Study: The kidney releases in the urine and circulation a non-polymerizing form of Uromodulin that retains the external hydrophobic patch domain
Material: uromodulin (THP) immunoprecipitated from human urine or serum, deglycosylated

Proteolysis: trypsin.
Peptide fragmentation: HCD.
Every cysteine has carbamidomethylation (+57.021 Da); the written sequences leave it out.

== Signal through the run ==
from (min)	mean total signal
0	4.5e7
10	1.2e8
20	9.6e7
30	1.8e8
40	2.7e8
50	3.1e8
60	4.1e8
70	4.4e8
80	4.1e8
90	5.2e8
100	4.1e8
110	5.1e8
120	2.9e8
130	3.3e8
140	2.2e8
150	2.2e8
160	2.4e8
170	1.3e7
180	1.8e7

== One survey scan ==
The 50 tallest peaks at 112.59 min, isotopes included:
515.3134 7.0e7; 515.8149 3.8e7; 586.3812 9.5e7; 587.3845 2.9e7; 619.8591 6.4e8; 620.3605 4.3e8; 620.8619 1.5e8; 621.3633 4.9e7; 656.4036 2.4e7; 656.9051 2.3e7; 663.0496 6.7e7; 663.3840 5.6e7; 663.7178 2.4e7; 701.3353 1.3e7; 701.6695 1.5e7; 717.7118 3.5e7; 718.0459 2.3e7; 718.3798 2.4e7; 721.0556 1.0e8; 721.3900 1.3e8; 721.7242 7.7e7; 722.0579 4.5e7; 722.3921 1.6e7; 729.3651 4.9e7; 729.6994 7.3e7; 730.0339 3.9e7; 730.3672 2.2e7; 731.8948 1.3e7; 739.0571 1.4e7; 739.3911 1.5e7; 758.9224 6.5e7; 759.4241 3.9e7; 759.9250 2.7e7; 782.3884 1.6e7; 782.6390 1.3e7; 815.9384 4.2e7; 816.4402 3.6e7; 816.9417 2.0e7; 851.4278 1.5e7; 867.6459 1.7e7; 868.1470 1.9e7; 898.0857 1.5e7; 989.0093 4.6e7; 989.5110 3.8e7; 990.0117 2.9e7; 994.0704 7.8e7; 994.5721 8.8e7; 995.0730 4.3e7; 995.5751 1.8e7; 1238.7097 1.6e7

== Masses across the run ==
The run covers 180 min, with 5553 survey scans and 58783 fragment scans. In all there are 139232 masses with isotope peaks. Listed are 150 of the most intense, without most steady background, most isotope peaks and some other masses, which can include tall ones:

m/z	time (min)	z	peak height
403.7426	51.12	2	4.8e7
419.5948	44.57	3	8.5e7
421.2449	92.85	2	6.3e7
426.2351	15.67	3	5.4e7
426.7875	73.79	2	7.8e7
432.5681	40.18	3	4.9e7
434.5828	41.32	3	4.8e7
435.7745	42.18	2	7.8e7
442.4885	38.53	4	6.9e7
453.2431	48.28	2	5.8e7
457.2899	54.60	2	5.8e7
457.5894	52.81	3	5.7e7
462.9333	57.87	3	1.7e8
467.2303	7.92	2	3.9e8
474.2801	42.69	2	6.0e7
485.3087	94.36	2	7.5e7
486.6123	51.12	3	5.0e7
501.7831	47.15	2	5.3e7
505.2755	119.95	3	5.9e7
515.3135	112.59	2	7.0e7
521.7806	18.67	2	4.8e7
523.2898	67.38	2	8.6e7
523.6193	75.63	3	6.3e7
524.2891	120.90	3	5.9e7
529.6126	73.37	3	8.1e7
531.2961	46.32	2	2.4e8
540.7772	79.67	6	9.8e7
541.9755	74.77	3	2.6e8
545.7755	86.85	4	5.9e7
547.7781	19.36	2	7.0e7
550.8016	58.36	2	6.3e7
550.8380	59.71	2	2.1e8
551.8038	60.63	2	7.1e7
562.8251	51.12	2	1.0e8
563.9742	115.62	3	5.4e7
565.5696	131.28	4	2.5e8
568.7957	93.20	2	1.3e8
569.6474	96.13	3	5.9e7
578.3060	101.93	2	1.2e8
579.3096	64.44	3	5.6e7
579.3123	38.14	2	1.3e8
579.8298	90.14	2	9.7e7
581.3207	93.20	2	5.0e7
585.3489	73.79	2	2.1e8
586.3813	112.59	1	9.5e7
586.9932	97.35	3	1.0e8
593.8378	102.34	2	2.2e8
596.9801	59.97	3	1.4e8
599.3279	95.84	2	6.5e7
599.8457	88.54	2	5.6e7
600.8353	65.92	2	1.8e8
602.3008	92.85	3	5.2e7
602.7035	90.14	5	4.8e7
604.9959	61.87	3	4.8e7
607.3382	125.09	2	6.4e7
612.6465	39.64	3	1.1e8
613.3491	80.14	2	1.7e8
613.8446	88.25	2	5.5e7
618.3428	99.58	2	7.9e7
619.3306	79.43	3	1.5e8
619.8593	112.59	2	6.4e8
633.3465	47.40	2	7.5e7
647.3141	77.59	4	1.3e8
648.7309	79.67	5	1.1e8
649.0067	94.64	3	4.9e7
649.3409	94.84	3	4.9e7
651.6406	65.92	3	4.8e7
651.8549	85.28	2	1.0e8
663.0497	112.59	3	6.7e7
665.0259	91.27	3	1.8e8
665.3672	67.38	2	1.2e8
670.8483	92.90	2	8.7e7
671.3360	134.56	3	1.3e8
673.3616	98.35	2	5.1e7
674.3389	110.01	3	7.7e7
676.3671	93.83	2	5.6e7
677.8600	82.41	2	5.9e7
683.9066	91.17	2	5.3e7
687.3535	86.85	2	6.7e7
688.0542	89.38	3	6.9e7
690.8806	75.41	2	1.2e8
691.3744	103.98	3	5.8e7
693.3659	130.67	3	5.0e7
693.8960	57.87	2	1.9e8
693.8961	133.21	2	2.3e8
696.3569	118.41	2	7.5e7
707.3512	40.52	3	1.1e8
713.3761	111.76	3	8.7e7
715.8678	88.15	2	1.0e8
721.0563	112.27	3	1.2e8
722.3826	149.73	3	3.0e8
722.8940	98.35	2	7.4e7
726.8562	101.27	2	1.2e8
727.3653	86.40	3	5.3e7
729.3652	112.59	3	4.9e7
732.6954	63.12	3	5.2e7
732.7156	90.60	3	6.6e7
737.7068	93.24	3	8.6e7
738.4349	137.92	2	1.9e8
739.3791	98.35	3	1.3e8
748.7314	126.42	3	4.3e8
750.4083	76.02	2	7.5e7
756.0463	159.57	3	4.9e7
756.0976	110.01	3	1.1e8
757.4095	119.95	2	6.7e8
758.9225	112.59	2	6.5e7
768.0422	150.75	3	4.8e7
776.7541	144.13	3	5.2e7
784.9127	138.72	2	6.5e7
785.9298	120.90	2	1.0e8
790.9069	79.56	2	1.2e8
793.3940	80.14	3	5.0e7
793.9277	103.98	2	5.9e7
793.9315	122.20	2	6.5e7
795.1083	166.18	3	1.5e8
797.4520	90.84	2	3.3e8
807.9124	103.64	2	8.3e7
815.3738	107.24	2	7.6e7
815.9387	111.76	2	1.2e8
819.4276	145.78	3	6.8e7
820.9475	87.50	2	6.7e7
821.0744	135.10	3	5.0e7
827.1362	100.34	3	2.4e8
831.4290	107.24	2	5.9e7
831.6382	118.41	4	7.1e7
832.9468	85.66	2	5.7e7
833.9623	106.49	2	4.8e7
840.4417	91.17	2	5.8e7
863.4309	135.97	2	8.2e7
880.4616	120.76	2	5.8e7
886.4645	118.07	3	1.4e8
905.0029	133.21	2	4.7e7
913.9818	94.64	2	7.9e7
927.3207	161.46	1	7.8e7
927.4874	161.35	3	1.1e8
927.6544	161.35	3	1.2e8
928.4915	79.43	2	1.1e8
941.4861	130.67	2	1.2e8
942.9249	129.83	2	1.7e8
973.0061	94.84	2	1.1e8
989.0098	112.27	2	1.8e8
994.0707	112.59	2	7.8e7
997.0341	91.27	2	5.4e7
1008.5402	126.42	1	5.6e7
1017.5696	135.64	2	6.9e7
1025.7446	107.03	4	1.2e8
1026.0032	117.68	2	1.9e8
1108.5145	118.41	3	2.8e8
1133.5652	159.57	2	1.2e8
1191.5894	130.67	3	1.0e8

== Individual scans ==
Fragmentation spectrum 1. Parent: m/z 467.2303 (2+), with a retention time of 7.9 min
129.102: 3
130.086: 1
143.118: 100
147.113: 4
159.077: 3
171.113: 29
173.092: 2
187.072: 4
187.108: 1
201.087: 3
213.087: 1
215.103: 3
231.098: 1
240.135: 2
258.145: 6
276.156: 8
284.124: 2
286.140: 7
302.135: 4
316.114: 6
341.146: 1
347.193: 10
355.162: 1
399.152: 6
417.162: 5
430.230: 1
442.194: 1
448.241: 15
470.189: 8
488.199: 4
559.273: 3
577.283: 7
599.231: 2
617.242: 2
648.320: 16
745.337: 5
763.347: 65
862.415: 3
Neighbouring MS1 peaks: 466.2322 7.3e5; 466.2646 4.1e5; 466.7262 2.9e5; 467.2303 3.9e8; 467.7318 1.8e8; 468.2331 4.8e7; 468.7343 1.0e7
Leading candidate: AVDAETAEK 0.99
Assigned peaks: 143.118 [a2]; 763.347 [y7]; 171.113 [b2]; 648.320 [y6]; 448.241 [y4]; 347.193 [y3]; 276.156 [y2]; 577.283 [y5]; 286.140 [b3]; 258.145 [a3]; 316.114 [int. DAE]; 417.162 [int. DAET]; 745.337 [y7-H2O]; 147.113 [y1]; 187.072 [int. DA]; 302.135 [int. AET]; 215.103 [int. VD]; 201.087 [int. AE]; 129.102 [y1-H2O]; 559.273 [y5-H2O]; 159.077 [int. DA-CO]; 862.415 [y8]; 284.124 [int. AET-H2O]; 173.092 [int. TA]; 187.108 [int. VD-CO]; 213.087 [int. ET-H2O]; 130.086 [y1-NH3]; 430.230 [y4-H2O]; 231.098 [int. ET]

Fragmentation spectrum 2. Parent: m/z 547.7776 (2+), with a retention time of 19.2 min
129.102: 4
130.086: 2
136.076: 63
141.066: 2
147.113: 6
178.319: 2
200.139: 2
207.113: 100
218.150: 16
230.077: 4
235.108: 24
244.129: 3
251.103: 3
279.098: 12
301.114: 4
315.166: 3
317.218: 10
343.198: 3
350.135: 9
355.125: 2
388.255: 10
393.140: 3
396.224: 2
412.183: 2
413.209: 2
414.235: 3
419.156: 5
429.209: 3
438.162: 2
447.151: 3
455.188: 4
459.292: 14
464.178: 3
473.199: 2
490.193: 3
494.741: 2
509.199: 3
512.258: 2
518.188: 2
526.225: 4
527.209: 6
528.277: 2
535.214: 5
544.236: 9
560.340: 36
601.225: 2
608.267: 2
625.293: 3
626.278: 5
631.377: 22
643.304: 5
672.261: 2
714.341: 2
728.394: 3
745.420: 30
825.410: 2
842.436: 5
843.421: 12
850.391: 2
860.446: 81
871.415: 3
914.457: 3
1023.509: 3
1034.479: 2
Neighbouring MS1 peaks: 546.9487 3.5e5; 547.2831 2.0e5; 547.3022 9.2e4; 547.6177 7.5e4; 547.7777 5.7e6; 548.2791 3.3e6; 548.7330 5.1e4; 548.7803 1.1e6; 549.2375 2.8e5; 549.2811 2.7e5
Leading candidate: AYDNATAAVAK 0.99
Assigned peaks: 207.113 [a2]; 860.446 [y9]; 136.076 [imm. Y]; 560.340 [y6]; 745.420 [y8]; 235.108 [b2]; 631.377 [y7]; 218.150 [y2]; 459.292 [y5]; 843.421 [y9-NH3]; 279.098 [int. YD]; 317.218 [y3]; 388.255 [y4]; 350.135 [b3]; 147.113 [y1]; 842.436 [y9-H2O]; 535.214 [b5]; 230.077 [int. DN]; 129.102 [y1-H2O]; 301.114 [int. DNA]; 244.129 [int. ATA]; 728.394 [y8-NH3]; 464.178 [b4]; 251.103 [int. YD-CO]; 315.166 [int. ATAA]; 393.140 [int. YDN]; 343.198 [int. TAAV]; 1023.509 [y10]; 447.151 [b4-NH3]; 130.086 [y1-NH3]; 512.258 [y10^2]; 518.188 [b5-NH3]; 200.139 [y2-H2O]

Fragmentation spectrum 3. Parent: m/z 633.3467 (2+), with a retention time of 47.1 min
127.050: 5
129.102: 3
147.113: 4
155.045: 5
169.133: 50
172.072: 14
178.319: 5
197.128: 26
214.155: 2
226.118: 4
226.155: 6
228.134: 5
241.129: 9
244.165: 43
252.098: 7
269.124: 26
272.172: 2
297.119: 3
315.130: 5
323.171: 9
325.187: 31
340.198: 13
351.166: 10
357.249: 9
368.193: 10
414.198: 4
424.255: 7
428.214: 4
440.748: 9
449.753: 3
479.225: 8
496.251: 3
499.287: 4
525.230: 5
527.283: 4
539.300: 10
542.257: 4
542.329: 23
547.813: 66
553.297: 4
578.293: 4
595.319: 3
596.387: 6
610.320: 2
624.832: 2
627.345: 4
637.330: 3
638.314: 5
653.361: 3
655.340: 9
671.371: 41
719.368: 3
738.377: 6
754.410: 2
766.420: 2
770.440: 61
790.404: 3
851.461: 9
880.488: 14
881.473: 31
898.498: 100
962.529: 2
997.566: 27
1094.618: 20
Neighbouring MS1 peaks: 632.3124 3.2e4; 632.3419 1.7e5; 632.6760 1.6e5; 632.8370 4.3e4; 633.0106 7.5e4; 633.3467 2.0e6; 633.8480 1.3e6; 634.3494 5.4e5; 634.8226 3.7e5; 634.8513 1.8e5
Leading candidate: GNPVQVEGQLPK 0.99
Assigned peaks: 898.498 [y8]; 547.813 [y10^2]; 770.440 [y7]; 169.133 [int. PV-CO]; 244.165 [y2]; 671.371 [y6]; 325.187 [int. PVQ]; 881.473 [y8-NH3]; 997.566 [y9]; 269.124 [b3]; 197.128 [int. PV]; 542.329 [y5]; 1094.618 [y10]; 172.072 [b2]; 880.488 [y8-H2O]; 340.198 [a4]; 351.166 [b4-NH3]; 539.300 [y10-NH3^2]; 368.193 [b4]; 241.129 [a3]; 357.249 [y3]; 440.748 [y8-H2O^2]; 479.225 [b5-NH3]; 252.098 [b3-NH3]; 424.255 [int. PVQV]; 226.155 [y2-H2O]; 315.130 [int. EGQ]; 155.045 [b2-NH3]; 228.134 [int. VQ]; 414.198 [int. QVEG]; 553.297 [int. PVQVE]; 499.287 [y9^2]; 578.293 [b6-NH3]; 428.214 [int. EGQL]; 147.113 [y1]; 129.102 [y1-H2O]; 496.251 [b5]; 595.319 [b6]; 653.361 [y6-H2O]; 449.753 [y8^2]; 297.119 [int. EGQ-H2O]; 610.320 [int. PVQVEG]; 624.832 [precursor-NH3^2]

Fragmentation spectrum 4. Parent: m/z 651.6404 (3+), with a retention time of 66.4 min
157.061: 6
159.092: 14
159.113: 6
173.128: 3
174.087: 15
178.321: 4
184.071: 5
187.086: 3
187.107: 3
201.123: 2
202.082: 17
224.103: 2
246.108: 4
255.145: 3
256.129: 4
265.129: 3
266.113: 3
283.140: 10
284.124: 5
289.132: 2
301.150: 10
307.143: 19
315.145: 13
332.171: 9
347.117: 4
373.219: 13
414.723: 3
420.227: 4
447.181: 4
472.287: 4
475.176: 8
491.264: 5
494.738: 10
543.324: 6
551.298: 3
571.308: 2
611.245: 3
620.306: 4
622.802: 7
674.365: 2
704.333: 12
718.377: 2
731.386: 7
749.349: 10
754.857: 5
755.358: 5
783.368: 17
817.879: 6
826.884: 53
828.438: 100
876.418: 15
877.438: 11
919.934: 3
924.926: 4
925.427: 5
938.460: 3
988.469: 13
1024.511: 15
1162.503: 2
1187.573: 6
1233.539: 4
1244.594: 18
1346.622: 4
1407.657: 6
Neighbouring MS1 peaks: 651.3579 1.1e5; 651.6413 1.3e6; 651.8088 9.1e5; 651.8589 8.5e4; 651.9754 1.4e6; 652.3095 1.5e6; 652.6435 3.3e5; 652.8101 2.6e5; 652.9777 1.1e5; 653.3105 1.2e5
Leading candidate: NSVSGTYGYFKEEALCK 0.99
Assigned peaks: 826.884 [y14^2]; 307.143 [y2]; 1244.594 [y10]; 202.082 [b2]; 783.368 [y13^2]; 876.418 [y15^2]; 174.087 [a2]; 1024.511 [y8]; 704.333 [y11^2]; 877.438 [y7]; 283.140 [b3-H2O]; 301.150 [b3]; 749.349 [y6]; 622.802 [y10^2]; 159.113 [int. SV-CO]; 1187.573 [y9]; 817.879 [y14-H2O^2]; 1407.657 [y11]; 491.264 [y4]; 755.358 [y12^2+i]; 184.071 [b2-H2O]; 754.857 [y12^2]; 284.124 [b3-NH3]; 420.227 [y3]; 246.108 [int. SGT]; 620.306 [y5]; 187.107 [int. SV]; 919.934 [y16^2]; 289.132 [y2-H2O]

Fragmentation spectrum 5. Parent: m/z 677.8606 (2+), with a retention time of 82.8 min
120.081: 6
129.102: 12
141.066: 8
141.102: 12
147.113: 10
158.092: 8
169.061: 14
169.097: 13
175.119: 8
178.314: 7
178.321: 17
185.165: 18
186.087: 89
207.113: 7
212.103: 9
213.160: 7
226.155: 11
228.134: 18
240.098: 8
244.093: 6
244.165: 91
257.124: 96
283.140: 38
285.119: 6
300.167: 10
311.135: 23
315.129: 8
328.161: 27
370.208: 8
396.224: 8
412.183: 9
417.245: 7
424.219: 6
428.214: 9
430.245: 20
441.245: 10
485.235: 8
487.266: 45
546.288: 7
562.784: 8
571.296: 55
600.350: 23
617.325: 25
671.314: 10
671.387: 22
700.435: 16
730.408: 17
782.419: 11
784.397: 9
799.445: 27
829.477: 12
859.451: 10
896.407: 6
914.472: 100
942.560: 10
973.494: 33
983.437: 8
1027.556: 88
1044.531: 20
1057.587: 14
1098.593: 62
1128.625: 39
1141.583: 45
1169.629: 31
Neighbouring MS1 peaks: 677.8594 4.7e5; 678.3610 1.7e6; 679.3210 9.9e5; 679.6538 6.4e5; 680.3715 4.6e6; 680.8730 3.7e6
Leading candidate: ANAALDQAIGWPK 0.99
Assigned peaks: 914.472 [y8]; 257.124 [b3]; 244.165 [y2]; 186.087 [b2]; 1027.556 [y9]; 1098.593 [y10]; 487.266 [y4]; 1169.629 [y11]; 328.161 [b4]; 799.445 [y7]; 600.350 [y5]; 311.135 [b4-NH3]; 671.387 [y6]; 430.245 [y3]; 169.061 [b2-NH3]; 129.102 [y1-H2O]; 226.155 [y2-H2O]; 782.419 [y7-NH3]; 441.245 [b5]; 300.167 [a4]; 147.113 [y1]; 428.214 [int. ALDQ]; 315.129 [int. DQA]; 240.098 [b3-NH3]; 158.092 [a2]; 370.208 [int. NAAL]; 424.219 [b5-NH3]; 244.093 [int. DQ]
Another precursor seems to contribute: VLPANELAELER (2+, m/z 677.37): 175.119 [y1]; 213.160 [b2]; 417.245 [y3]; 546.288 [y4]; 617.325 [y5]; 730.408 [y6]; 859.451 [y7]; 973.494 [y8]; 1044.531 [y9]; 1141.583 [y10]

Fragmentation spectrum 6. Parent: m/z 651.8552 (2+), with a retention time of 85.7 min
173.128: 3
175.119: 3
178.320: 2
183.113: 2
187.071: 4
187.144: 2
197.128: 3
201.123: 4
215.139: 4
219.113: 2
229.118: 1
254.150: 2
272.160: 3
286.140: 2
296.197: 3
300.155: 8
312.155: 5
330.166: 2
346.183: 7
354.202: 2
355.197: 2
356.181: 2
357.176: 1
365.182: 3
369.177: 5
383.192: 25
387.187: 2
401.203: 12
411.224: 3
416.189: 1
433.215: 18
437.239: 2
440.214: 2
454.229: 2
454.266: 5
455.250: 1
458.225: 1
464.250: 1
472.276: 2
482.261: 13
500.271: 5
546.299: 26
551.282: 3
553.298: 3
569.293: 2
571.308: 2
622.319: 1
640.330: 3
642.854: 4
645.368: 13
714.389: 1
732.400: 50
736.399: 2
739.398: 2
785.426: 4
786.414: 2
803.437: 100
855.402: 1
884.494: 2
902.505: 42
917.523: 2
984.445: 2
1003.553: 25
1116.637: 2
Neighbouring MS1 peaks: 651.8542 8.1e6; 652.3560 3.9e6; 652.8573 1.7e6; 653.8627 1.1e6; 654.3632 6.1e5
Leading candidate: ADLTVASVLSGNR 0.99
Assigned peaks: 803.437 [y8]; 732.400 [y7]; 902.505 [y9]; 546.299 [y5]; 383.192 [b4-H2O]; 1003.553 [y10]; 433.215 [y4]; 645.368 [y6]; 482.261 [b5-H2O]; 401.203 [b4]; 300.155 [b3]; 346.183 [y3]; 312.155 [int. DLT-H2O]; 500.271 [b5]; 201.123 [int. TV]; 785.426 [y8-H2O]; 187.071 [b2]; 642.854 [precursor-H2O^2]; 215.139 [int. LT]; 175.119 [y1]; 173.128 [int. TV-CO]; 197.128 [int. LT-H2O]; 272.160 [a3]; 553.298 [b6-H2O]; 640.330 [b7-H2O]; 472.276 [a5]; 786.414 [y8-NH3]; 183.113 [int. TV-H2O]; 739.398 [b8-H2O]; 330.166 [int. DLT]; 1116.637 [y11]; 571.308 [b6]; 187.144 [int. LT-CO]; 884.494 [y9-H2O]; 416.189 [y4-NH3]; 714.389 [y7-H2O]; 229.118 [int. DL]

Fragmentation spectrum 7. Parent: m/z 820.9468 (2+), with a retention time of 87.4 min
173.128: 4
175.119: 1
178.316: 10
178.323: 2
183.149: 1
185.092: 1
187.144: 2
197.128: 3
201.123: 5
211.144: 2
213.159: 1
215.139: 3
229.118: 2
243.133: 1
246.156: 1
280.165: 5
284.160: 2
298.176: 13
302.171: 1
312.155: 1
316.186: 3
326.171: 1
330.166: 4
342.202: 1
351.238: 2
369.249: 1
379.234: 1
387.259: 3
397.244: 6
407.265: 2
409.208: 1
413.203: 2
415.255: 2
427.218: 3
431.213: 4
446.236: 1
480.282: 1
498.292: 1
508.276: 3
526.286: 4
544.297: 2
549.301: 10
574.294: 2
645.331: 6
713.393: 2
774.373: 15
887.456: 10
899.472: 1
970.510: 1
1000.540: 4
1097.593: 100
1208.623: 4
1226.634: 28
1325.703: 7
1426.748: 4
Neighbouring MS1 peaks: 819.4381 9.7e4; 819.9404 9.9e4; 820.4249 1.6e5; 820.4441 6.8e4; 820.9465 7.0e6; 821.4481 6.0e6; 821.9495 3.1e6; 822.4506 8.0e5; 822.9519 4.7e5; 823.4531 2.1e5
Leading candidate: LTTVEPLIEAQEAAR 0.99
Assigned peaks: 1097.593 [y10]; 1226.634 [y11]; 774.373 [y7]; 298.176 [b3-H2O]; 887.456 [y8]; 549.301 [y10^2]; 1325.703 [y12]; 645.331 [y6]; 397.244 [b4-H2O]; 201.123 [int. TV]; 173.128 [int. TV-CO]; 1000.540 [y9]; 1426.748 [y13]; 1208.623 [y11-H2O]; 526.286 [b5-H2O]; 330.166 [int. TVE]; 431.213 [int. TTVE]; 387.259 [a4]; 197.128 [b2-H2O]; 215.139 [b2]; 427.218 [int. TVEP]; 316.186 [b3]; 574.294 [y5]; 544.297 [b5]; 284.160 [int. TTV-H2O]; 415.255 [b4]; 211.144 [int. PL]; 187.144 [a2]; 229.118 [int. VE]; 183.149 [int. PL-CO]; 446.236 [y4]; 312.155 [int. TVE-H2O]; 326.171 [int. VEP]; 302.171 [int. TTV]; 175.119 [y1]; 246.156 [y2]; 243.133 [int. IE]

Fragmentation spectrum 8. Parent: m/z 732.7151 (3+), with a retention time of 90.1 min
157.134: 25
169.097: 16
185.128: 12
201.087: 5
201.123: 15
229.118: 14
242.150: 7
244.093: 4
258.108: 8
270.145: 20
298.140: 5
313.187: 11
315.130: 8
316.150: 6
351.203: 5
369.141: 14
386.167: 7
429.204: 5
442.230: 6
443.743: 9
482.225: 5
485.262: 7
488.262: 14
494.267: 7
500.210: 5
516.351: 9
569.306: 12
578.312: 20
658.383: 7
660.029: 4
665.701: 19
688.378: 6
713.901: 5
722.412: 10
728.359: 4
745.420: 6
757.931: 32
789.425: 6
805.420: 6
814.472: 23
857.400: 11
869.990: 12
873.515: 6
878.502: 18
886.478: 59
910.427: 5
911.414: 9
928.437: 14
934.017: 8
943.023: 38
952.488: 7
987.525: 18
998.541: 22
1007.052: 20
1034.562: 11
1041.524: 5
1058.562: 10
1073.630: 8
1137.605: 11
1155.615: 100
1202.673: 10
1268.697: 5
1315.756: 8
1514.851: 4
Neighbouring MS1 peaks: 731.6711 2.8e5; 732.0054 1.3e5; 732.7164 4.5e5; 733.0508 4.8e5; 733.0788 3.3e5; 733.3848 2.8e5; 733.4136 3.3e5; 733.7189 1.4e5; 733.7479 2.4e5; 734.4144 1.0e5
Leading candidate: VESLNANEAIPATPTSIHFGK 0.99
Assigned peaks: 1155.615 [y11]; 886.478 [y8]; 157.134 [int. AI-CO]; 578.312 [y11^2]; 270.145 [int. PAT]; 987.525 [y9]; 169.097 [int. PA]; 201.123 [a2]; 229.118 [b2]; 928.437 [b9]; 488.262 [y4]; 185.128 [int. AI]; 569.306 [y11-H2O^2]; 857.400 [b8]; 1137.605 [y11-H2O]; 1058.562 [y10]; 911.414 [b9-NH3]; 443.743 [y8^2]; 315.130 [int. ANE]; 485.262 [y9-H2O^2]; 494.267 [y9^2]; 386.167 [int. ANEA]; 316.150 [b3]; 789.425 [y7]; 688.378 [y6]; 351.203 [y3]; 298.140 [b3-H2O]; 910.427 [b9-H2O]; 1041.524 [b10]; 1268.697 [y12]; 201.087 [int. EA]; 728.359 [b7]; 244.093 [int. NE]

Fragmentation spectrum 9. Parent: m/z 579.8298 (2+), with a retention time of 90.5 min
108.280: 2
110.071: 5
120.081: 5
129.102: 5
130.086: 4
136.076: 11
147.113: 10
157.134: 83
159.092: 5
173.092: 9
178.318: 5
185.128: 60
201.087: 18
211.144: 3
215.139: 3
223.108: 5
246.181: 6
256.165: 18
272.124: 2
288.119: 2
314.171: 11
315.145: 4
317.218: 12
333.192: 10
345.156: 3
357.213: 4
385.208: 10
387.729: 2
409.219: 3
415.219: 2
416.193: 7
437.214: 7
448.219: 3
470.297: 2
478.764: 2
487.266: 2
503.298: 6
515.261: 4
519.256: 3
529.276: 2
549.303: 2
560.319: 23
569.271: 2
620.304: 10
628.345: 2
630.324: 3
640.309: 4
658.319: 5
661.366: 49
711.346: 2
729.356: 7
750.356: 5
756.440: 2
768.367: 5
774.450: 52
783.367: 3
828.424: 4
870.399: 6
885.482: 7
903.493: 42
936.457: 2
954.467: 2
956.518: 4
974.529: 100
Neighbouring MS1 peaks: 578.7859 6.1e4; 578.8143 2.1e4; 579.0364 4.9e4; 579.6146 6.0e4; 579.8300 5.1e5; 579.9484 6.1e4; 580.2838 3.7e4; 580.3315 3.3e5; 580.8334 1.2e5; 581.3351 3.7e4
Leading candidate: ALAELTGWAVK 0.99
Assigned peaks: 974.529 [y9]; 157.134 [a2]; 185.128 [b2]; 774.450 [y7]; 661.366 [y6]; 903.493 [y8]; 560.319 [y5]; 256.165 [b3]; 201.087 [int. AE]; 317.218 [y3]; 314.171 [int. LAE]; 147.113 [y1]; 385.208 [b4]; 173.092 [int. AE-CO]; 885.482 [y8-H2O]; 416.193 [int. TGWA]; 246.181 [y2]; 503.298 [y4]; 129.102 [y1-H2O]; 159.092 [imm. W]; 956.518 [y9-H2O]; 130.086 [y1-NH3]; 357.213 [a4]; 315.145 [int. GWA]; 215.139 [int. LT]; 345.156 [int. TGW]; 478.764 [y9-H2O^2]; 756.440 [y7-H2O]; 387.729 [y7^2]; 415.219 [int. AELT]

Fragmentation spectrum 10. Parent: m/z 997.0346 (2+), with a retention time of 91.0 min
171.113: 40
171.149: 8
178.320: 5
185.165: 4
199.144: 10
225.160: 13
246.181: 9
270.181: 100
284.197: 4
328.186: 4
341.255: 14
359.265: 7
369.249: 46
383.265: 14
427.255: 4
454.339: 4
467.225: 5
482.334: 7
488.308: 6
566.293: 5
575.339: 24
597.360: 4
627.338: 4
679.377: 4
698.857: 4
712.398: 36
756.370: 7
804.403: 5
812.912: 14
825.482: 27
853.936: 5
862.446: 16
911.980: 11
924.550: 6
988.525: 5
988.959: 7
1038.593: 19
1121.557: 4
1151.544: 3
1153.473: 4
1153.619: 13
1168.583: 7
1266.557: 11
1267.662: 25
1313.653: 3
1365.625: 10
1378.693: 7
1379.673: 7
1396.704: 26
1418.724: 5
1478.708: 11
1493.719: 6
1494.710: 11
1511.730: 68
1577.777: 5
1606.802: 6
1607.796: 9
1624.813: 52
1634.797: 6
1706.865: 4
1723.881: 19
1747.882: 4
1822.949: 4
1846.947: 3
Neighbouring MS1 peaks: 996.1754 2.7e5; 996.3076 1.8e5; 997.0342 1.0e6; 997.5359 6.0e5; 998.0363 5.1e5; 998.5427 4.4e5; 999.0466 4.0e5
Leading candidate: AVVVLDENDNVLHSELVK 0.99
Assigned peaks: 270.181 [b3]; 1511.730 [y13]; 1624.813 [y14]; 369.249 [b4]; 171.113 [b2]; 712.398 [y6]; 825.482 [y7]; 1396.704 [y12]; 1267.662 [y11]; 575.339 [y5]; 1723.881 [y15]; 1038.593 [y9]; 862.446 [y15^2]; 812.912 [y14^2]; 341.255 [y3-H2O]; 1153.619 [y10]; 1494.710 [y13-NH3]; 911.980 [y16^2]; 199.144 [int. VV]; 246.181 [y2]; 1607.796 [y14-NH3]; 171.149 [int. VV-CO]; 1379.673 [y12-NH3]; 482.334 [b5]; 359.265 [y3]; 1168.583 [b11]; 1378.693 [y12-H2O]; 756.370 [y13^2]; 924.550 [y8]; 1634.797 [b15]; 488.308 [y4]; 1606.802 [y14-H2O]; 1493.719 [y13-H2O]; 1418.724 [b13]; 988.525 [precursor-NH3^2]; 804.403 [y14-NH3^2]; 467.225 [int. LHSE]; 853.936 [y15-NH3^2]; 427.255 [int. VVLD]; 698.857 [y12^2]; 1747.882 [b16]; 454.339 [a5]; 597.360 [b6]; 328.186 [int. VLD]; 1706.865 [y15-NH3]; 1822.949 [y16]; 1846.947 [b17]

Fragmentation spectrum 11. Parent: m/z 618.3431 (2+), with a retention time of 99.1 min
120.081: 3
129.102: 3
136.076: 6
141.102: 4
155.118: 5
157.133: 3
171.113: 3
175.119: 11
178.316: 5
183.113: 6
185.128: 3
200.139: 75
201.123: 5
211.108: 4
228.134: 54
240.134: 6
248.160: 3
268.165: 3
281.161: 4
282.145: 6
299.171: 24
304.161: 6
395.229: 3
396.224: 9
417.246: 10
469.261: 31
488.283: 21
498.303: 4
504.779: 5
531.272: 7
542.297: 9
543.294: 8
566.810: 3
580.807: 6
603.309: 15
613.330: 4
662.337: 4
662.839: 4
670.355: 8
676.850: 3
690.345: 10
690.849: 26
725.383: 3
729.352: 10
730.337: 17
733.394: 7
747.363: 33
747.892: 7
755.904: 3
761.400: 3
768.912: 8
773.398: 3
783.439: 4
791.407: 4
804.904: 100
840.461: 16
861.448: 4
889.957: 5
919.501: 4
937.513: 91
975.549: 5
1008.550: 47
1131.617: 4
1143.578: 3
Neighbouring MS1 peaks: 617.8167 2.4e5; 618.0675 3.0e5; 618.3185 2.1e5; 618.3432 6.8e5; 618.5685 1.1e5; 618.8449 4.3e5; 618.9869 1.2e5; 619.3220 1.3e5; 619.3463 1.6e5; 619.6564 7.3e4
Leading candidate: NIAPGLQFFTK 0.99
Assigned peaks: 937.513 [y8]; 200.139 [a2]; 228.134 [b2]; 1008.550 [y9]; 469.261 [y8^2]; 299.171 [b3]; 840.461 [y7]; 542.297 [y4]; 396.224 [b4]; 670.355 [y5]; 543.294 [int. PGLQF]; 282.145 [b3-NH3]; 504.779 [y9^2]; 919.501 [y8-H2O]; 211.108 [b2-NH3]; 281.161 [b3-H2O]; 783.439 [y6]; 248.160 [y2]; 185.128 [int. IA]; 129.102 [y1-H2O]; 268.165 [int. PGL]; 171.113 [int. GL]; 120.081 [imm. F]; 157.133 [int. IA-CO]; 395.229 [y3]
Another precursor seems to contribute: LLRDDRYEVYGLDIGSDAIER (4+, m/z 617.82): 175.119 [y1]; 304.161 [y2]; 417.246 [y3]; 488.283 [y4]; 498.303 [b4]; 603.309 [y5]; 613.330 [b5]; 690.345 [y6]; 747.363 [y7]

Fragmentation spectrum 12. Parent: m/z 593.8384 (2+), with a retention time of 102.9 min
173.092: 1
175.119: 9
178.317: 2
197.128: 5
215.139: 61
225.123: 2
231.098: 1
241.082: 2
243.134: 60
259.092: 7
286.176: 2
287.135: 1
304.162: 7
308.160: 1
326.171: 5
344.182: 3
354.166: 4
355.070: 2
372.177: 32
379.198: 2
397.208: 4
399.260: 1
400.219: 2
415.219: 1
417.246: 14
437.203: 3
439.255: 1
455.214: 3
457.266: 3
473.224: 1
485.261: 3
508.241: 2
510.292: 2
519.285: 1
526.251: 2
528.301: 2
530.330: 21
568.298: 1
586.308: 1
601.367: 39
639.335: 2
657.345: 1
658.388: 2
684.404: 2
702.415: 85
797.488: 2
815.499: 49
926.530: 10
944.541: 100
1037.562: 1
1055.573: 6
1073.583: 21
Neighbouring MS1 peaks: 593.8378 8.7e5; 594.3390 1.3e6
Leading candidate: LEELTALLER 0.99
Assigned peaks: 944.541 [y8]; 702.415 [y6]; 215.139 [a2]; 243.134 [b2]; 815.499 [y7]; 601.367 [y5]; 372.177 [b3]; 530.330 [y4]; 1073.583 [y9]; 417.246 [y3]; 926.530 [y8-H2O]; 175.119 [y1]; 259.092 [int. EE]; 304.162 [y2]; 1055.573 [y9-H2O]; 354.166 [b3-H2O]; 344.182 [a3]; 485.261 [b4]; 457.266 [a4]; 797.488 [y7-H2O]; 241.082 [int. EE-H2O]; 400.219 [y3-NH3]; 684.404 [y6-H2O]; 639.335 [b6-H2O]; 225.123 [b2-H2O]; 286.176 [int. LTA]; 657.345 [b6]; 473.224 [int. EELT]; 231.098 [int. EE-CO]; 287.135 [y2-NH3]; 415.219 [int. ELTA]; 173.092 [int. TA]; 568.298 [b5-H2O]; 586.308 [b5]; 399.260 [int. LTAL]

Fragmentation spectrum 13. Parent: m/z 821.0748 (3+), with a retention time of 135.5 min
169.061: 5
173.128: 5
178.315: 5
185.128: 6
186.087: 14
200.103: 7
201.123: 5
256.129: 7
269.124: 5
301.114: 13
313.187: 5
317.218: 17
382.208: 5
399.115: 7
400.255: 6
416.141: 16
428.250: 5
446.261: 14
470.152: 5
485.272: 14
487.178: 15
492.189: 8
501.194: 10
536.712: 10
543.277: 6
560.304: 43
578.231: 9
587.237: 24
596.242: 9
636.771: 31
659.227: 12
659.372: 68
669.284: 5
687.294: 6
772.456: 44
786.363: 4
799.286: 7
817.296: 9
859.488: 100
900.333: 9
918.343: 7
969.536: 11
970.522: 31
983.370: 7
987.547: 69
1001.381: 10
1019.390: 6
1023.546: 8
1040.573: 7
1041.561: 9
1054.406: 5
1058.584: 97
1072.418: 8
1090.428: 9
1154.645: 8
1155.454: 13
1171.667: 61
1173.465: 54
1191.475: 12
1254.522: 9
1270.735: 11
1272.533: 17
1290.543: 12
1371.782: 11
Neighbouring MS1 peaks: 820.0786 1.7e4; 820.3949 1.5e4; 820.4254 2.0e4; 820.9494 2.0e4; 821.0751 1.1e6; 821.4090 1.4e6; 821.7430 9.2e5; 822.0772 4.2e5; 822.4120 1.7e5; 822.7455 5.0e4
Leading candidate: ANDDAGDGTTTATVLAQSIVNEGLK 0.99
Assigned peaks: 859.488 [y8]; 1058.584 [y10]; 987.547 [y9]; 659.372 [y6]; 1171.667 [y11]; 1173.465 [b13-H2O]; 772.456 [y7]; 560.304 [y5]; 970.522 [y9-NH3]; 1272.533 [b14-H2O]; 317.218 [y3]; 416.141 [b4]; 487.178 [b5]; 446.261 [y4]; 485.272 [y9-H2O^2]; 186.087 [b2]; 301.114 [b3]; 659.227 [b7]; 1191.475 [b13]; 1290.543 [b14]; 1270.735 [y12]; 1371.782 [y13]; 969.536 [y9-H2O]; 1001.381 [b11-H2O]; 1041.561 [y10-NH3]; 817.296 [b9]; 1090.428 [b12]; 900.333 [b10-H2O]; 1154.645 [y11-NH3]; 1072.418 [b12-H2O]; 1023.546 [y21^2]; 200.103 [int. AQ]; 399.115 [b4-NH3]; 918.343 [b10]; 1040.573 [y10-H2O]; 799.286 [b9-H2O]; 1019.390 [b11]; 543.277 [y5-NH3]; 185.128 [int. LA]; 313.187 [int. LAQ]; 201.123 [int. TV]; 169.061 [b2-NH3]; 428.250 [y4-H2O]; 470.152 [b5-NH3]; 173.128 [int. TV-CO]

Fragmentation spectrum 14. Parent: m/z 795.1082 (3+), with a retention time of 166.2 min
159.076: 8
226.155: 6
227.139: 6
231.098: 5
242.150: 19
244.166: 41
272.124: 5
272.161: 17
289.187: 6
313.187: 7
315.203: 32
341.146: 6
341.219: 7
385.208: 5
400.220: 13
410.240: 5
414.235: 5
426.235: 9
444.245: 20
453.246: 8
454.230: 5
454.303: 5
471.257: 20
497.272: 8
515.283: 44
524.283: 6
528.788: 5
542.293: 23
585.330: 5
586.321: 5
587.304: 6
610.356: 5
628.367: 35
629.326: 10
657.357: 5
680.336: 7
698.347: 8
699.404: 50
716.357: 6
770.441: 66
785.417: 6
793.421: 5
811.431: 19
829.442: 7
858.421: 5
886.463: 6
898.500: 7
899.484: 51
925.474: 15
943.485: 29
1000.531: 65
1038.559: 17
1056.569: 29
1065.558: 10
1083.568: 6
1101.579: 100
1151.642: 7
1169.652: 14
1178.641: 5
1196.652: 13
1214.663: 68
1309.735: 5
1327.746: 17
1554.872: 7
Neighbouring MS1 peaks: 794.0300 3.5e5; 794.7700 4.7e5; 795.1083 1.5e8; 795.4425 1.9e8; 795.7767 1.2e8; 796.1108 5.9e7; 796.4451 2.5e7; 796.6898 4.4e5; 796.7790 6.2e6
Leading candidate: SALQAASSIGGLILTTEAAIAEAPK 0.99
Assigned peaks: 1101.579 [y11]; 1214.663 [y12]; 770.441 [y8]; 1000.531 [y10]; 899.484 [y9]; 699.404 [y7]; 515.283 [y5]; 244.166 [y2]; 628.367 [y6]; 315.203 [y3]; 1056.569 [b12]; 943.485 [b11]; 542.293 [b6]; 444.245 [y4]; 471.257 [b5]; 811.431 [b9-H2O]; 242.150 [int. LQ]; 1327.746 [y13]; 272.161 [b3]; 1038.559 [b12-H2O]; 925.474 [b11-H2O]; 1169.652 [b13]; 400.220 [b4]; 1196.652 [y12-H2O]; 629.326 [b7]; 426.235 [y4-H2O]; 497.272 [y5-H2O]; 698.347 [b8-H2O]; 159.076 [b2]; 453.246 [b5-H2O]; 341.219 [int. IGGL]; 829.442 [b9]; 313.187 [int. ALQ]; 1554.872 [y16]; 1151.642 [b13-H2O]; 524.283 [b6-H2O]; 227.139 [y2-NH3]; 716.357 [b8]; 886.463 [b10]; 1083.568 [y11-H2O]; 226.155 [y2-H2O]; 1309.735 [y13-H2O]; 610.356 [y6-H2O]; 272.124 [int. EAA]; 454.230 [b5-NH3]; 385.208 [int. EAAI]; 231.098 [int. TE]

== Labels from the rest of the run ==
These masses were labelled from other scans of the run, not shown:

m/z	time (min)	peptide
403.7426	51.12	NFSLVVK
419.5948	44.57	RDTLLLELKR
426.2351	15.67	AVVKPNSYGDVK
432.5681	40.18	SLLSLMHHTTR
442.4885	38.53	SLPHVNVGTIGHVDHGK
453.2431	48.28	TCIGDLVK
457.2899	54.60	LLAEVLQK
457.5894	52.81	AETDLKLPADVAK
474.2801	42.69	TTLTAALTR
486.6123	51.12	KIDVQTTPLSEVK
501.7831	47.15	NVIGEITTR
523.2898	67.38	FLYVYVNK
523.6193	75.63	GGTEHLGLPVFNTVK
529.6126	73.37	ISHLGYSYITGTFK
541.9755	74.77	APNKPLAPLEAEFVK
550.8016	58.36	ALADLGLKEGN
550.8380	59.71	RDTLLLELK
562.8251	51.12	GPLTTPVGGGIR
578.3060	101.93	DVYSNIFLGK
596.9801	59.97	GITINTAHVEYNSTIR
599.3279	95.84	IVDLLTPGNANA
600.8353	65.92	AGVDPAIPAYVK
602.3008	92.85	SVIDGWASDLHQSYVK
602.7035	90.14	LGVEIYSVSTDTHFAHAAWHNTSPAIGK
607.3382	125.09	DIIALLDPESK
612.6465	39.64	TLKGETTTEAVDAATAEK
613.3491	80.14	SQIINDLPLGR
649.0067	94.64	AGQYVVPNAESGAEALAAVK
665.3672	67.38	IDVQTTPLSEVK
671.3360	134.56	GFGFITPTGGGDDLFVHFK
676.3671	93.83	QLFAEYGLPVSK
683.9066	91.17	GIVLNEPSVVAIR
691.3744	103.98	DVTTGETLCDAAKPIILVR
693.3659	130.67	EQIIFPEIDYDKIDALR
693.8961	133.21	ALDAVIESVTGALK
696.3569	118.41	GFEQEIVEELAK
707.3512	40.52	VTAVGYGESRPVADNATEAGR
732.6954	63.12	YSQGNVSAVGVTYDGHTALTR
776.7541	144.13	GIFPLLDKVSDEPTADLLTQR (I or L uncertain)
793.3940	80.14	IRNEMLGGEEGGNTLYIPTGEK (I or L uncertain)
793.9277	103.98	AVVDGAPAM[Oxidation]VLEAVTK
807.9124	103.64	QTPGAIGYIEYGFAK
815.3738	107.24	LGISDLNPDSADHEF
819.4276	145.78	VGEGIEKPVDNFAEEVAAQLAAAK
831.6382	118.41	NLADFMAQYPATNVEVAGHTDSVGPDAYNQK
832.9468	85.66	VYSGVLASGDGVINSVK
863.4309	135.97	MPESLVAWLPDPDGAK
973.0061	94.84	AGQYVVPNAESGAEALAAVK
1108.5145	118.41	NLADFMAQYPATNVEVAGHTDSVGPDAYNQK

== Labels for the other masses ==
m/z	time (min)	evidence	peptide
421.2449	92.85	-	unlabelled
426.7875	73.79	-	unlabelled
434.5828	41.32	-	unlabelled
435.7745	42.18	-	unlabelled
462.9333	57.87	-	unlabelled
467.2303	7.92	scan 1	AVDAETAEK
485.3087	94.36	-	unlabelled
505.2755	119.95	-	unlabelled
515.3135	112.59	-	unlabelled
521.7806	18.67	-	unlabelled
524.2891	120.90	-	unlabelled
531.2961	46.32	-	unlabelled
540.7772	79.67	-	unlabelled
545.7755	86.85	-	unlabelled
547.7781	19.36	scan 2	AYDNATAAVAK
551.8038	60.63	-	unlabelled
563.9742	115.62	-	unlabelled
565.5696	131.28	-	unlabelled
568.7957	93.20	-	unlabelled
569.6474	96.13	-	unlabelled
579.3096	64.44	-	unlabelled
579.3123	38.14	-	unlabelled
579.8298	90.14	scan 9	ALAELTGWAVK
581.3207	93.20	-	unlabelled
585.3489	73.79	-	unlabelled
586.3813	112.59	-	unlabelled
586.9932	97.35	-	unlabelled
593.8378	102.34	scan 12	LEELTALLER
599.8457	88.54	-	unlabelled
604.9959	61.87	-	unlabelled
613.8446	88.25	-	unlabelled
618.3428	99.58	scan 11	NIAPGLQFFTK
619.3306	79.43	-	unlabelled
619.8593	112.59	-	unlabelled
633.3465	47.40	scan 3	GNPVQVEGQLPK
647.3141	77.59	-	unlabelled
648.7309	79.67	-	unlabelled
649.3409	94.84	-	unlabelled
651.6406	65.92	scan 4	NSVSGTYGYFKEEALCK
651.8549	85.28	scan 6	ADLTVASVLSGNR
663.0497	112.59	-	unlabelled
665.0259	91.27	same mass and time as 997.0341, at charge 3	AVVVLDENDNVLHSELVK
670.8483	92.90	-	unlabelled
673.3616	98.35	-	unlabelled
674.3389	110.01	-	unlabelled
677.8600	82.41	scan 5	ANAALDQAIGWPK
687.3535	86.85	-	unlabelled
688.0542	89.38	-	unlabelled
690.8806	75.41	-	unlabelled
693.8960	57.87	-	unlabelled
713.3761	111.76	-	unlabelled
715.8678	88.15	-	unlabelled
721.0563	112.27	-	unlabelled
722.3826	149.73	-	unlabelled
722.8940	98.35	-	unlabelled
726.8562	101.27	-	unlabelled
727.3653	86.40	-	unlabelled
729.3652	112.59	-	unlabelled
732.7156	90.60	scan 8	VESLNANEAIPATPTSIHFGK
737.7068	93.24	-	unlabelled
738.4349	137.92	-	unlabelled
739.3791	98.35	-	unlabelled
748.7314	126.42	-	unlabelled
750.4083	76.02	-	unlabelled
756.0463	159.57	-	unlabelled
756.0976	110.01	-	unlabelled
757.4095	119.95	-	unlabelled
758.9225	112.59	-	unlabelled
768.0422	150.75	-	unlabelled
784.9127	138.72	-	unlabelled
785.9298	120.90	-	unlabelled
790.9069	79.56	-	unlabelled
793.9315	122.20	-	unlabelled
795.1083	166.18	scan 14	SALQAASSIGGLILTTEAAIAEAPK
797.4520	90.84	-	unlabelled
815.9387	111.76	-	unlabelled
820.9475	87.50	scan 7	LTTVEPLIEAQEAAR
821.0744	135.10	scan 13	ANDDAGDGTTTATVLAQSIVNEGLK
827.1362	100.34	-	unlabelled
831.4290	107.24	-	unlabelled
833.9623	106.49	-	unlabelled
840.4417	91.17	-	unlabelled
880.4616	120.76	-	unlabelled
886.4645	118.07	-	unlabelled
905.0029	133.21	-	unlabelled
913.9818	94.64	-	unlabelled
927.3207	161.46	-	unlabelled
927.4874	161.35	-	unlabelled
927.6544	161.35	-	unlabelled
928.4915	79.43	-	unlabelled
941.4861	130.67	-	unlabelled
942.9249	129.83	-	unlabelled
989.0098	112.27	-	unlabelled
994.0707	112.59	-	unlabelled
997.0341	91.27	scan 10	AVVVLDENDNVLHSELVK
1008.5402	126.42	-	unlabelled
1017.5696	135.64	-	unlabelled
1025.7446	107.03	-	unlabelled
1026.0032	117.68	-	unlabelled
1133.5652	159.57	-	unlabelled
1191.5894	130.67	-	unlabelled